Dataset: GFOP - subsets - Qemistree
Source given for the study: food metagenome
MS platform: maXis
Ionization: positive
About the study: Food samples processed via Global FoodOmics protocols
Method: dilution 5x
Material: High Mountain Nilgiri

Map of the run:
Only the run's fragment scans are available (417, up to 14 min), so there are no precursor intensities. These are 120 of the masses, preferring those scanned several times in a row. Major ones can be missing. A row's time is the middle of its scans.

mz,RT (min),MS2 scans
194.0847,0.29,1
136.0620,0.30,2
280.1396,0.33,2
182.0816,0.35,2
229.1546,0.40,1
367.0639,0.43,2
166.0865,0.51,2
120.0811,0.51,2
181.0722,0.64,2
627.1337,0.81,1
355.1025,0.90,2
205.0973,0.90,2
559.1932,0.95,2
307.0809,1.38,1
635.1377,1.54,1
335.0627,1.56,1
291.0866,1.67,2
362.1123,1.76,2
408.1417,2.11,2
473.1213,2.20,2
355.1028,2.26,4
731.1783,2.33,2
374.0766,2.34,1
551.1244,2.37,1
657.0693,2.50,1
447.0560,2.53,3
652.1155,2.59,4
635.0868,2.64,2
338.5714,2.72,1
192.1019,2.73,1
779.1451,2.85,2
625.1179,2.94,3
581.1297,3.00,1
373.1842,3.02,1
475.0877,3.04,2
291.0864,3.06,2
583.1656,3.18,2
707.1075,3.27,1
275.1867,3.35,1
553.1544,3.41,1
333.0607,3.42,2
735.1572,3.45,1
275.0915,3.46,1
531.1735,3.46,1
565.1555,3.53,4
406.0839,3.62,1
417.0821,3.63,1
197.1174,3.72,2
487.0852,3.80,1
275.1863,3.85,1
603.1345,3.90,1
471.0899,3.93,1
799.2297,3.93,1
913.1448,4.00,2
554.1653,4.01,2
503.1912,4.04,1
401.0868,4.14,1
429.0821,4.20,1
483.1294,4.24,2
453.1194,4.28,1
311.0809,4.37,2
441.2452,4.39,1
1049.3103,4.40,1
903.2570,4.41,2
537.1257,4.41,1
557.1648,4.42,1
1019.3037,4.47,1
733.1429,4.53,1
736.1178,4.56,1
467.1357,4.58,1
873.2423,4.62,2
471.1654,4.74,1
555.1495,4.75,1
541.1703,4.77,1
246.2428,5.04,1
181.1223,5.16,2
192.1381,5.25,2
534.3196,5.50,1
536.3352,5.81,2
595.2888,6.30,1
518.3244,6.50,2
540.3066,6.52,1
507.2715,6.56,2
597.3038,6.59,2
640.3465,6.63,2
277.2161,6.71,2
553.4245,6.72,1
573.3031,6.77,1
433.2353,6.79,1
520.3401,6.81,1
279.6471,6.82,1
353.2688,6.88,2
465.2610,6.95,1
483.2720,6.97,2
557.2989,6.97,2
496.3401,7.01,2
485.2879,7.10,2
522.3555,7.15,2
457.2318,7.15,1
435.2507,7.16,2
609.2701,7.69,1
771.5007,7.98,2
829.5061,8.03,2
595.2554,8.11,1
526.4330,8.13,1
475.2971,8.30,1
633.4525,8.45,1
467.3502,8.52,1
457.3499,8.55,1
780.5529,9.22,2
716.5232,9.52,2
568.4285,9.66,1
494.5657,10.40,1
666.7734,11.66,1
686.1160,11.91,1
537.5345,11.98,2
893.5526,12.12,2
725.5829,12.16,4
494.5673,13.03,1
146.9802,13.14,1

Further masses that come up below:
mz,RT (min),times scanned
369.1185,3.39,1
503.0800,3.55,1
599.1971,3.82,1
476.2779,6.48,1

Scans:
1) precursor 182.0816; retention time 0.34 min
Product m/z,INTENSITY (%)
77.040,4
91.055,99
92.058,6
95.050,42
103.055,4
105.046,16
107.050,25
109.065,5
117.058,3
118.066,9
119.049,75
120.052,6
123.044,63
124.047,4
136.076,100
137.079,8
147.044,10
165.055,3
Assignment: Level 2: Tyrosine | C9H11NO3 | [M+H]+ | NC(Cc1ccc(O)cc1)C(=O)O No standard was run, so an isomer is possible. Compound class: Organic acids and derivatives > Carboxylic acids and derivatives.
Annotated peaks:
- 91.055 C7H7+ benzyl/tropylium
- 95.050 C6H7O+ from *c1ccc(O)cc1
- 103.055 C8H7+ (CH5NO3 lost)
- 107.050 C7H7O+ hydroxybenzyl
- 109.065 C7H9O+ from *Cc1ccc(O)cc1
- 118.066 C8H8N+ (CH2O2 + H2O lost)
- 119.049 C8H7O+ (CH5NO2 lost)
- 123.044 C7H7O2+ (C2H5NO lost)
- 136.076 C8H10NO+ tyrosine immonium
- 147.044 C9H7O2+ (H2O + NH3 lost)
- 165.055 C9H9O3+ (NH3 lost)

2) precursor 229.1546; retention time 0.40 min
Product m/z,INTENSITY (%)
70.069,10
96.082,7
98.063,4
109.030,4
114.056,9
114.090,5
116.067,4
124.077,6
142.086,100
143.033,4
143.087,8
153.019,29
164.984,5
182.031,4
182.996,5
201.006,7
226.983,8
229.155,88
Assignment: Tentatively Tmap, CC(C(=O)N1CCCC1C(=O)[O-])[N+](C)(C)C (C11H21N2O3, [M]+). A better scan would help confirm this. Confidence 0.63.
Structure candidates for C11H20N2O3 [M]+, most likely first:
- Tmap, CC(C(=O)N1CCCC1C(=O)[O-])[N+](C)(C)C 0.63
- not listed 0.37
Annotated peaks:
- 96.082 C6H10N+
- 109.030 C6H5O2+
- 114.056 C5H8NO2+
- 142.086 C7H12NO2+ (C4H9NO lost)
- 229.155 C11H21N2O3+ precursor

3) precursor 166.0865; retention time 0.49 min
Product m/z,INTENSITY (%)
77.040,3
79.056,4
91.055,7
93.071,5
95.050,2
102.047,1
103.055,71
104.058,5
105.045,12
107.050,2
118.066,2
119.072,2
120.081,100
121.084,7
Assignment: Phenylalanine, C9H11NO2, [M+H]+, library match (level 2). SMILES NC(Cc1ccccc1)C(=O)O Isomers are not excluded. Compound class: Organic acids and derivatives / Carboxylic acids and derivatives.
Annotated peaks:
- 91.055 C7H7+ benzyl/tropylium
- 93.071 C7H9+ from *Cc1ccccc1
- 95.050 C6H7O+ (C3H5NO lost)
- 103.055 C8H7+ (CH5NO2 lost)
- 120.081 C8H10N+ phenylalanine immonium

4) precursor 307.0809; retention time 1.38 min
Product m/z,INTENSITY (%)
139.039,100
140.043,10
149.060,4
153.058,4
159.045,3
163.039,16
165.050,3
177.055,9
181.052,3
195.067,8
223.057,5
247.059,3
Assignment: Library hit: Epigallocatechin; C15H14O7; [M+H]+; Oc1cc(O)c2c(c1)OC(c1cc(O)c(O)c(O)c1)C(O)C2. Belongs to Phenylpropanoids and polyketides / Flavonoids.
Annotated peaks:
- 139.039 C7H7O3+
- 149.060 C9H9O2+
- 159.045 C10H7O2+
- 163.039 C9H7O3+
- 177.055 C10H9O3+

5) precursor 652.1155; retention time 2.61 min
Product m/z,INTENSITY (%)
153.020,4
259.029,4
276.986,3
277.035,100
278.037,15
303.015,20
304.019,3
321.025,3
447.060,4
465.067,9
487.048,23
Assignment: Corilagin, C27H22O18, [M+NH4]+, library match (level 2). SMILES O=C(OC1OC2COC(=O)c3cc(O)c(O)c(O)c3-c3c(cc(O)c(O)c3O)C(=O)OC(C2O)C1O)c1cc(O)c(O)c(O)c1 Isomers are not excluded. (Phenylpropanoids and polyketides / Tannins).
Annotated peaks:
- 259.029 C6H11O11+
- 277.035 C13H9O7+
- 321.025 C14H9O9+
- 465.067 C20H17O13+

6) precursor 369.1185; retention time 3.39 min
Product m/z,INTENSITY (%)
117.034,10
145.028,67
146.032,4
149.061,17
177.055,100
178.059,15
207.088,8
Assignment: 3-O-Feruloylquinic acid, COc1cc(C=CC(=O)OC2CC(O)(C(=O)O)CC(O)C2O)ccc1O or a close isomer (C17H20O9, [M+H]+). Confidence 0.95. Class: Organooxygen compounds.
Structure candidates for C17H20O9 [M+H]+, most likely first:
- 3-O-Feruloylquinic acid, COc1cc(C=CC(=O)OC2CC(O)(C(=O)O)CC(O)C2O)ccc1O 0.39
- COc1ccc(C=CC(=O)OC2CC(O)(C(=O)O)CC(O)C2O)cc1O 0.08
- 4-Feruloylquinic acid, COc1cc(C=CC(=O)OC2C(O)CC(O)(C(=O)O)CC2O)ccc1O 0.04
- not listed 0.49
Annotated peaks:
- 117.034 C8H5O+
- 145.028 C9H5O2+
- 149.061 C9H9O2+
- 177.055 C10H9O3+
- 207.088 C8H15O6+

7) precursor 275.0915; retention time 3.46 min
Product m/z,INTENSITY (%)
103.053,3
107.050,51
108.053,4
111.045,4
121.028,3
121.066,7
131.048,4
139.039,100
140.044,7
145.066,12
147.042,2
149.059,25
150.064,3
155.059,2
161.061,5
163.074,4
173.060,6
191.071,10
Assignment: Neutral formula C15H14O5 ([M+H]+); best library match Afzelechin, SMILES Oc1ccc(C2Oc3cc(O)cc(O)c3CC2O)cc1. Belongs to Phenylpropanoids and polyketides > Flavonoids.
Annotated peaks:
- 107.050 C7H7O+ hydroxybenzyl
- 139.039 C7H7O3+
- 145.066 C10H9O+
- 161.061 C10H9O2+
- 173.060 C11H9O2+
- 191.071 C11H11O3+ (C4H4O2 lost)

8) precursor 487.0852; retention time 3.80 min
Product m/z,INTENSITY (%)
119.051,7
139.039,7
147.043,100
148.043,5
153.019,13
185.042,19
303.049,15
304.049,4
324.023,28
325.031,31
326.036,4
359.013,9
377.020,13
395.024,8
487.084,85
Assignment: [M+Na]+ of C21H20O12; probably Hyperoside, O=c1c(OC2OC(CO)C(O)C(O)C2O)c(-c2ccc(O)c(O)c2)oc2cc(O)cc(O)c12 or a near isomer. Confidence 0.88. Class: Flavonoids. A better scan would help confirm this.
Structure candidates for C21H20O12 [M+Na]+, most likely first:
- Hyperoside, O=c1c(OC2OC(CO)C(O)C(O)C2O)c(-c2ccc(O)c(O)c2)oc2cc(O)cc(O)c12 0.37
- Spiraeoside, O=c1c(O)c(-c2ccc(OC3OC(CO)C(O)C(O)C3O)c(O)c2)oc2cc(O)cc(O)c12 0.04
- not listed 0.59
Annotated peaks:
- 139.039 C7H7O3+
- 147.043 C9H7O2+
- 153.019 C7H5O4+
- 185.042 C6H10NaO5+
- 324.023 C15H9NaO7+•
- 325.031 C15H10NaO7+
- 487.084 C21H20NaO12+ precursor

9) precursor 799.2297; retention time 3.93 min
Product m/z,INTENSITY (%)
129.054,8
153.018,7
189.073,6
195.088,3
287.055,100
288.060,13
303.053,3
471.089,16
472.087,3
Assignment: Tentatively CC(=O)OC1C(C)OC(OCC2OC(Oc3c(-c4ccc(O)cc4)oc4cc(O)cc(O)c4c3=O)C(O)C(O)C2O)C(O)C1OC1OC(CO)C(O)C(O)C1O or a related isomer (C35H42O21, [M+H]+). Confidence 0.52. Class: Flavonoids.
Annotated peaks:
- 129.054 C6H9O3+
- 153.018 C7H5O4+
- 287.055 C15H11O6+

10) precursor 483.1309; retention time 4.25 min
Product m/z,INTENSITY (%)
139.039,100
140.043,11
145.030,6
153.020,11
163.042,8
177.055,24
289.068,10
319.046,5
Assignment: Tentatively Epigallocatechin-3-O-ferulate, COc1cc(C=CC(=O)OC2Cc3c(O)cc(O)cc3OC2c2cc(O)c(O)c(O)c2)ccc1O or a related isomer (C25H22O10, [M+H]+). Confidence 0.52. Class: Flavonoids.
Structure candidates for C25H22O10 [M+H]+, most likely first:
- Epigallocatechin-3-O-ferulate, COc1cc(C=CC(=O)OC2Cc3c(O)cc(O)cc3OC2c2cc(O)c(O)c(O)c2)ccc1O 0.36
- not listed 0.64
Annotated peaks:
- 139.039 C7H7O3+
- 177.055 C10H9O3+
- 319.046 C15H11O8+

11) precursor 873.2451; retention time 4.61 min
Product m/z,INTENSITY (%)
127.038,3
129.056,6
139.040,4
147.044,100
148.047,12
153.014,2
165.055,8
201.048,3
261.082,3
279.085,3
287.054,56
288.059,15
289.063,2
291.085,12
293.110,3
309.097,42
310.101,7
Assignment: C41H44O21, seen as [M+H]+. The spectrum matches camellikaempferoside A, CC1OC(OCC2OC(Oc3c(-c4ccc(O)cc4)oc4cc(O)cc(O)c4c3=O)C(OC(=O)C=Cc3ccc(O)cc3)C(OC3OCC(O)C(O)C3O)C2O)C(O)C(O)C1O (MSI level 2). Regioisomers cannot be ruled out by MS2. Belongs to Flavonoids.
Annotated peaks:
- 129.056 C6H9O3+
- 147.044 C9H7O2+
- 165.055 C9H9O3+
- 261.082 C7H17O10+
- 309.097 C15H17O7+

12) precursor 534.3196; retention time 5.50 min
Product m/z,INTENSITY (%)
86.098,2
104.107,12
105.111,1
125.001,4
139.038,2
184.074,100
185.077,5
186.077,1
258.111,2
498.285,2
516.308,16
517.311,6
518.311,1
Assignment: A weak lead: LPC 18:3;O, C26H48NO8P, [M+H]+. Confidence 0.50.
Annotated peaks:
- 104.107 C5H14NO+
- 184.074 C5H15NO4P+
- 516.308 C26H47NO7P+ (H2O lost)

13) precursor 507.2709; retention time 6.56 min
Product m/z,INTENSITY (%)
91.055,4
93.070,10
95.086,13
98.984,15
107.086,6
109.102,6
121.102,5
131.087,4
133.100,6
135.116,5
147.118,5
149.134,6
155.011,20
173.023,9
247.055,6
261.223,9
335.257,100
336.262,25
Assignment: Likely the lipid LPG 18:3 (C24H43O9P, [M+H]+). Confidence 0.75.
Annotated peaks:
- 91.055 C7H7+
- 93.070 C7H9+
- 95.086 C7H11+
- 98.984 H4O4P+
- 107.086 C8H11+
- 109.102 C8H13+
- 121.102 C9H13+
- 155.011 C3H8O5P+
- 261.223 C18H29O+
- 335.257 C21H35O3+

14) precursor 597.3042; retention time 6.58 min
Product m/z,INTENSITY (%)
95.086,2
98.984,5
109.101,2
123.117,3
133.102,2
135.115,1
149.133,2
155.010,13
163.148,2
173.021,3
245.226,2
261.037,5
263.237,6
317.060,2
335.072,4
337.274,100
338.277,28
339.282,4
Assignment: A weak lead: LPI 18:2, C27H49O12P, [M+H]+. Confidence 0.67.
Annotated peaks:
- 98.984 H4O4P+
- 155.010 C3H8O5P+
- 261.037 C6H14O9P+
- 263.237 C18H31O+
- 337.274 C21H37O3+

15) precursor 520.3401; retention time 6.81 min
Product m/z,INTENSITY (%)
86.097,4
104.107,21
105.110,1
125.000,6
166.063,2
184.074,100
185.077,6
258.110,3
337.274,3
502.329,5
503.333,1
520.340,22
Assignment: Fragments are those of a lysophosphatidylcholine. Mass fits LPC 18:2, C26H50NO7P, as [M+H]+.
Annotated peaks:
- 104.107 C5H14NO+
- 125.000 C2H6O4P+
- 184.074 C5H15NO4P+
- 502.329 C26H49NO6P+ (H2O lost)
- 520.340 C26H51NO7P+ precursor

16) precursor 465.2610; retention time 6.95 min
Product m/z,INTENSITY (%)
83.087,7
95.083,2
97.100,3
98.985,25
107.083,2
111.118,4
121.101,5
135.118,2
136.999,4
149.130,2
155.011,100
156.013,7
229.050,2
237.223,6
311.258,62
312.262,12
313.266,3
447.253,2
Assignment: A weak lead: LPG 16:1, C22H43O9P, [M+H-H2O]+. Confidence 0.66.
Annotated peaks:
- 83.087 C6H11+
- 98.985 H4O4P+
- 121.101 C9H13+
- 136.999 C3H6O4P+
- 155.011 C3H8O5P+
- 311.258 C19H35O3+

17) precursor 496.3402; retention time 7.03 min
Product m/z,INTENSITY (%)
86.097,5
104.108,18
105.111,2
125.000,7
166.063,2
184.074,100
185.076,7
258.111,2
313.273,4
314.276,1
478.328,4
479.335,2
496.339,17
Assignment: Level 3: LPC 16:0 | C24H50NO7P | [M+H]+. Branching and the place of the chain on the backbone are not determined.
Annotated peaks:
- 86.097 C5H12N+
- 104.108 C5H14NO+
- 125.000 C2H6O4P+
- 184.074 C5H15NO4P+
- 313.273 C19H37O3+
- 496.339 C24H51NO7P+ precursor

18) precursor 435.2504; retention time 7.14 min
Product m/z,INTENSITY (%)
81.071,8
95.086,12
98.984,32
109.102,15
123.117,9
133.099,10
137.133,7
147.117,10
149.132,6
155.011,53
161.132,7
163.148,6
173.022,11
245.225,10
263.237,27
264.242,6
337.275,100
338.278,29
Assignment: A weak lead: LPA 18:2, C21H39O7P, [M+H]+. Confidence 0.58.
Annotated peaks:
- 81.071 C6H9+
- 95.086 C7H11+
- 98.984 H4O4P+
- 109.102 C8H13+
- 123.117 C9H15+
- 137.133 C10H17+
- 147.117 C11H15+
- 149.132 C11H17+
- 155.011 C3H8O5P+
- 161.132 C12H17+
- 163.148 C12H19+
- 173.022 C3H10O6P+
- 263.237 C18H31O+
- 337.275 C21H37O3+ (H3PO4 lost)

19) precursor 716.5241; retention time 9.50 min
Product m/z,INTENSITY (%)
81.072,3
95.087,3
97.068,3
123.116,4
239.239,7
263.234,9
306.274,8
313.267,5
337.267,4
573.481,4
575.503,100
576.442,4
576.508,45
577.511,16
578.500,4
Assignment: Level 3: PE 34:2 | C39H74NO8P | [M+H]+. Only the total of carbons and double bonds is known.
Annotated peaks:
- 123.116 C9H15+
- 575.503 C37H67O4+

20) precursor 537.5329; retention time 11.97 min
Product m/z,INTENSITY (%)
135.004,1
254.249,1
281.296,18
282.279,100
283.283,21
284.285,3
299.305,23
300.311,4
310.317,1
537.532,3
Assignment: Tentatively N-[2-(hexadecanoylamino)ethyl]hexadecanamide, CCCCCCCCCCCCCCCC(=O)NCCNC(=O)CCCCCCCCCCCCCCC or a related isomer (C34H68N2O2, [M+H]+). Confidence 0.68. Class: Fatty Acyls.
Annotated peaks:
- 281.296 C18H37N2+
- 282.279 C18H36NO+
- 299.305 C18H39N2O+
- 537.532 C34H69N2O2+ precursor

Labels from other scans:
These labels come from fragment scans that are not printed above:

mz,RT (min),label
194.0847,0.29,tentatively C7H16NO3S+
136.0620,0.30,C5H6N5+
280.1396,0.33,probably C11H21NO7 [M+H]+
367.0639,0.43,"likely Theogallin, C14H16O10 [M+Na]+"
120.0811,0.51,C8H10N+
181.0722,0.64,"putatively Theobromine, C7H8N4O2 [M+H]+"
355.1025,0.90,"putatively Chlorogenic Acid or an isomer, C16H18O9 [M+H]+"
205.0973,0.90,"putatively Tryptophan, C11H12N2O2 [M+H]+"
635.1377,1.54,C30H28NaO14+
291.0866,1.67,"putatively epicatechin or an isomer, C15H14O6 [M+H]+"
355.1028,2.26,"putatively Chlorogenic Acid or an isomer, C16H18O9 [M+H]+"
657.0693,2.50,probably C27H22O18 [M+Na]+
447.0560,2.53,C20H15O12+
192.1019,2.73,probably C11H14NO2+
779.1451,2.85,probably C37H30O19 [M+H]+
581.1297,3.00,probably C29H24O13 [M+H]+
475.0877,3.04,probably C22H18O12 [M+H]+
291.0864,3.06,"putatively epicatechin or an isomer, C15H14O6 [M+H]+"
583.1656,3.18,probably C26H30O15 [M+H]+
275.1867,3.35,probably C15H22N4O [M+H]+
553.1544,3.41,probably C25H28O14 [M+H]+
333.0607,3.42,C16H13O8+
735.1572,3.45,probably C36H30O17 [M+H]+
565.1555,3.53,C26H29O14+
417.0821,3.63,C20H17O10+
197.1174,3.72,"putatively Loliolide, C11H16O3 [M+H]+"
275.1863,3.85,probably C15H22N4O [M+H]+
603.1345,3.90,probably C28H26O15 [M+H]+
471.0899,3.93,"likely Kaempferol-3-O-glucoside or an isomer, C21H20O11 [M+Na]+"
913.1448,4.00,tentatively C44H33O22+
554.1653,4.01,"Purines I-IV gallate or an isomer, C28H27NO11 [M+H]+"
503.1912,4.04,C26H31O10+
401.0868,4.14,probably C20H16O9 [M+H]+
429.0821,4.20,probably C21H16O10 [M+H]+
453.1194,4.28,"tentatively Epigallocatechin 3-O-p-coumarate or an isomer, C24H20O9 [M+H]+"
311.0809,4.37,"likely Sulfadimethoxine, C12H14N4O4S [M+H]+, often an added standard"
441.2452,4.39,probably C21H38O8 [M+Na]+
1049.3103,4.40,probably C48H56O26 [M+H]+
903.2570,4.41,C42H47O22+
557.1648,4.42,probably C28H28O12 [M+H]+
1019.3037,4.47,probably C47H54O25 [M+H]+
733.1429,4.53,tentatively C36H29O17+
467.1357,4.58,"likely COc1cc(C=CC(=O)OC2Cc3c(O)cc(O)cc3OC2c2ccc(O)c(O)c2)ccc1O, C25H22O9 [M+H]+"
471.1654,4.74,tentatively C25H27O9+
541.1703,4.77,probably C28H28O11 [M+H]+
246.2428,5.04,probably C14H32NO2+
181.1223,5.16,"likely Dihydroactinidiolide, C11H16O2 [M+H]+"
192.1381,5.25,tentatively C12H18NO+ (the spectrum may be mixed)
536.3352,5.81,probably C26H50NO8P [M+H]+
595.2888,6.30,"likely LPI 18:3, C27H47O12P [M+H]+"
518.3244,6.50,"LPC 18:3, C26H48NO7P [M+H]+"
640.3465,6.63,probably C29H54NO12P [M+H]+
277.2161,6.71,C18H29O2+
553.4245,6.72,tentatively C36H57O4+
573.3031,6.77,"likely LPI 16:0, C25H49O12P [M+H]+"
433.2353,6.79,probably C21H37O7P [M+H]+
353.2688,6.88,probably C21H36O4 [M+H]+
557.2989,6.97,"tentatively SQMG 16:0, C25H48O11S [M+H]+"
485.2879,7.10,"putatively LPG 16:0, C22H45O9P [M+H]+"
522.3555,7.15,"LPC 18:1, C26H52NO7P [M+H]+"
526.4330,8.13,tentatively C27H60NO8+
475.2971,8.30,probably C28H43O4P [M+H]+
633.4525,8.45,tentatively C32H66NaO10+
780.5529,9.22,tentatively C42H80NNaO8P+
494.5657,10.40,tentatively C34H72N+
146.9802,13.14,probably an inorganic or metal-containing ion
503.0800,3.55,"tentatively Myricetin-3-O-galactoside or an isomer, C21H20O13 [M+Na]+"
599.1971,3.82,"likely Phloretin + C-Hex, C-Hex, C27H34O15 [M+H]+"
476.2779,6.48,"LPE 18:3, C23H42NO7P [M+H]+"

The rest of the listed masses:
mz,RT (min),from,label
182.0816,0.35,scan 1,"putatively Tyrosine, C9H11NO3 [M+H]+"
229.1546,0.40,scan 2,"tentatively Tmap, C11H21N2O3 [M]+"
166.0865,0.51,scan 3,"putatively Phenylalanine, C9H11NO2 [M+H]+"
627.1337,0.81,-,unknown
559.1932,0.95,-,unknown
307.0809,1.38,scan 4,"putatively Epigallocatechin, C15H14O7 [M+H]+"
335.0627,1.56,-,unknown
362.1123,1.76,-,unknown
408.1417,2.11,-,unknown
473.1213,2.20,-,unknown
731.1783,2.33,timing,probably [2M+Na]+ of the molecule that gives 355.1028 (putatively Chlorogenic Acid or an isomer)
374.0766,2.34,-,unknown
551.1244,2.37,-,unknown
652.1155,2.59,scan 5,"putatively Corilagin or an isomer, C27H22O18 [M+NH4]+"
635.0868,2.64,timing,probably [M+H]+ of the molecule that gives 652.1155 (putatively Corilagin or an isomer)
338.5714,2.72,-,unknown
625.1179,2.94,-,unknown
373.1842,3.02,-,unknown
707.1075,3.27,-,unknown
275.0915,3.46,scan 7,"putatively Afzelechin, C15H14O5 [M+H]+"
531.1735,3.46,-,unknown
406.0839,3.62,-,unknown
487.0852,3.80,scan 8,"likely Hyperoside or an isomer, C21H20O12 [M+Na]+"
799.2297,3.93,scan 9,"tentatively CC(=O)OC1C(C)OC(OCC2OC(Oc3c(-c4ccc(O)cc4)oc4cc(O)cc(O)c4c3=O)C(O)C(O)C2O)C(O)C1OC1OC(CO)C(O)C(O)C1O or an isomer, C35H42O21 [M+H]+"
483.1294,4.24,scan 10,"tentatively Epigallocatechin-3-O-ferulate or an isomer, C25H22O10 [M+H]+"
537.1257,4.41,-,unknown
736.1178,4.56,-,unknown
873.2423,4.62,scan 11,"putatively camellikaempferoside A or an isomer, C41H44O21 [M+H]+"
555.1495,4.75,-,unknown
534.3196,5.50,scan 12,"tentatively LPC 18:3;O, C26H48NO8P [M+H]+"
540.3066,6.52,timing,probably [M+Na]+ of the molecule that gives 518.3244 (LPC 18:3)
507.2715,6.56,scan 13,"likely LPG 18:3, C24H43O9P [M+H]+"
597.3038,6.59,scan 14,"tentatively LPI 18:2, C27H49O12P [M+H]+"
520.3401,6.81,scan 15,"LPC 18:2, C26H50NO7P [M+H]+"
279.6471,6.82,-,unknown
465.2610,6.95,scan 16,"tentatively LPG 16:1, C22H43O9P [M+H-H2O]+"
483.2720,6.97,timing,probably [M+H]+ of the molecule that gives 465.2610 (tentatively LPG 16:1)
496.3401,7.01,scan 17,"LPC 16:0, C24H50NO7P [M+H]+"
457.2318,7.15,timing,probably [M+Na]+ of the molecule that gives 435.2507 (tentatively LPA 18:2)
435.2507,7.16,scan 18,"tentatively LPA 18:2, C21H39O7P [M+H]+"
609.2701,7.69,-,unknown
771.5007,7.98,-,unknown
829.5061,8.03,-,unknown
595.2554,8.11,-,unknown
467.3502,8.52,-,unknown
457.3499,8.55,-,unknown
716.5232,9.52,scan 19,"PE 34:2, C39H74NO8P [M+H]+"
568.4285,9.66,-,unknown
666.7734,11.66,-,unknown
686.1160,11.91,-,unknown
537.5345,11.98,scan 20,"tentatively N-[2-(hexadecanoylamino)ethyl]hexadecanamide or an isomer, C34H68N2O2 [M+H]+, usually a lab contaminant"
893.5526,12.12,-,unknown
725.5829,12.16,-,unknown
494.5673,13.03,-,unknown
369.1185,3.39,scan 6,"3-O-Feruloylquinic acid or an isomer, C17H20O9 [M+H]+"

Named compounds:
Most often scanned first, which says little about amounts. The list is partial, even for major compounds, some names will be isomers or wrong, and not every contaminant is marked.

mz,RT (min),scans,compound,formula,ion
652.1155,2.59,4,putatively Corilagin or an isomer,C27H22O18,[M+NH4]+
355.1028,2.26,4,putatively Chlorogenic Acid or an isomer,C16H18O9,[M+H]+
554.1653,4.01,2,Purines I-IV gallate or an isomer,C28H27NO11,[M+H]+
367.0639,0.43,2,likely Theogallin,C14H16O10,[M+Na]+
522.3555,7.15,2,LPC 18:1,C26H52NO7P,[M+H]+
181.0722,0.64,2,putatively Theobromine,C7H8N4O2,[M+H]+
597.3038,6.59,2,tentatively LPI 18:2,C27H49O12P,[M+H]+
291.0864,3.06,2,putatively epicatechin or an isomer,C15H14O6,[M+H]+
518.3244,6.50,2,LPC 18:3,C26H48NO7P,[M+H]+
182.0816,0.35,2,putatively Tyrosine,C9H11NO3,[M+H]+
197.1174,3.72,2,putatively Loliolide,C11H16O3,[M+H]+
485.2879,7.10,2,putatively LPG 16:0,C22H45O9P,[M+H]+
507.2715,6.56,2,likely LPG 18:3,C24H43O9P,[M+H]+
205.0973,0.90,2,putatively Tryptophan,C11H12N2O2,[M+H]+
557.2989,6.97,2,tentatively SQMG 16:0,C25H48O11S,[M+H]+
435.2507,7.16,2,tentatively LPA 18:2,C21H39O7P,[M+H]+
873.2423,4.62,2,putatively camellikaempferoside A or an isomer,C41H44O21,[M+H]+
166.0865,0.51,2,putatively Phenylalanine,C9H11NO2,[M+H]+
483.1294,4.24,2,tentatively Epigallocatechin-3-O-ferulate or an isomer,C25H22O10,[M+H]+
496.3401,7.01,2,LPC 16:0,C24H50NO7P,[M+H]+
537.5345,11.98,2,"tentatively N-[2-(hexadecanoylamino)ethyl]hexadecanamide or an isomer, usually a lab contaminant",C34H68N2O2,[M+H]+
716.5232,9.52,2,PE 34:2,C39H74NO8P,[M+H]+
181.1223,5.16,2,likely Dihydroactinidiolide,C11H16O2,[M+H]+
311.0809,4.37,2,"likely Sulfadimethoxine, often an added standard",C12H14N4O4S,[M+H]+
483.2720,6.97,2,tentatively LPG 16:1,C22H43O9P,probably [M+H]+
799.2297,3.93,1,tentatively CC(=O)OC1C(C)OC(OCC2OC(Oc3c(-c4ccc(O)cc4)oc4cc(O)cc(O)c4c3=O)C(O)C(O)C2O)C(O)C1OC1OC(CO)C(O)C(O)C1O or an isomer,C35H42O21,[M+H]+
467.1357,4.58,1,likely COc1cc(C=CC(=O)OC2Cc3c(O)cc(O)cc3OC2c2ccc(O)c(O)c2)ccc1O,C25H22O9,[M+H]+
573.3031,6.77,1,likely LPI 16:0,C25H49O12P,[M+H]+
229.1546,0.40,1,tentatively Tmap,C11H21N2O3,[M]+
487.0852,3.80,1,likely Hyperoside or an isomer,C21H20O12,[M+Na]+
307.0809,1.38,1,putatively Epigallocatechin,C15H14O7,[M+H]+
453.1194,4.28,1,tentatively Epigallocatechin 3-O-p-coumarate or an isomer,C24H20O9,[M+H]+
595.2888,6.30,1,likely LPI 18:3,C27H47O12P,[M+H]+
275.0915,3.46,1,putatively Afzelechin,C15H14O5,[M+H]+
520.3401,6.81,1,LPC 18:2,C26H50NO7P,[M+H]+
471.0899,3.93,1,likely Kaempferol-3-O-glucoside or an isomer,C21H20O11,[M+Na]+
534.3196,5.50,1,tentatively LPC 18:3;O,C26H48NO8P,[M+H]+
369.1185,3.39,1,3-O-Feruloylquinic acid or an isomer,C17H20O9,[M+H]+
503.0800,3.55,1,tentatively Myricetin-3-O-galactoside or an isomer,C21H20O13,[M+Na]+
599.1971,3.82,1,"likely Phloretin + C-Hex, C-Hex",C27H34O15,[M+H]+
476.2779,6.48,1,LPE 18:3,C23H42NO7P,[M+H]+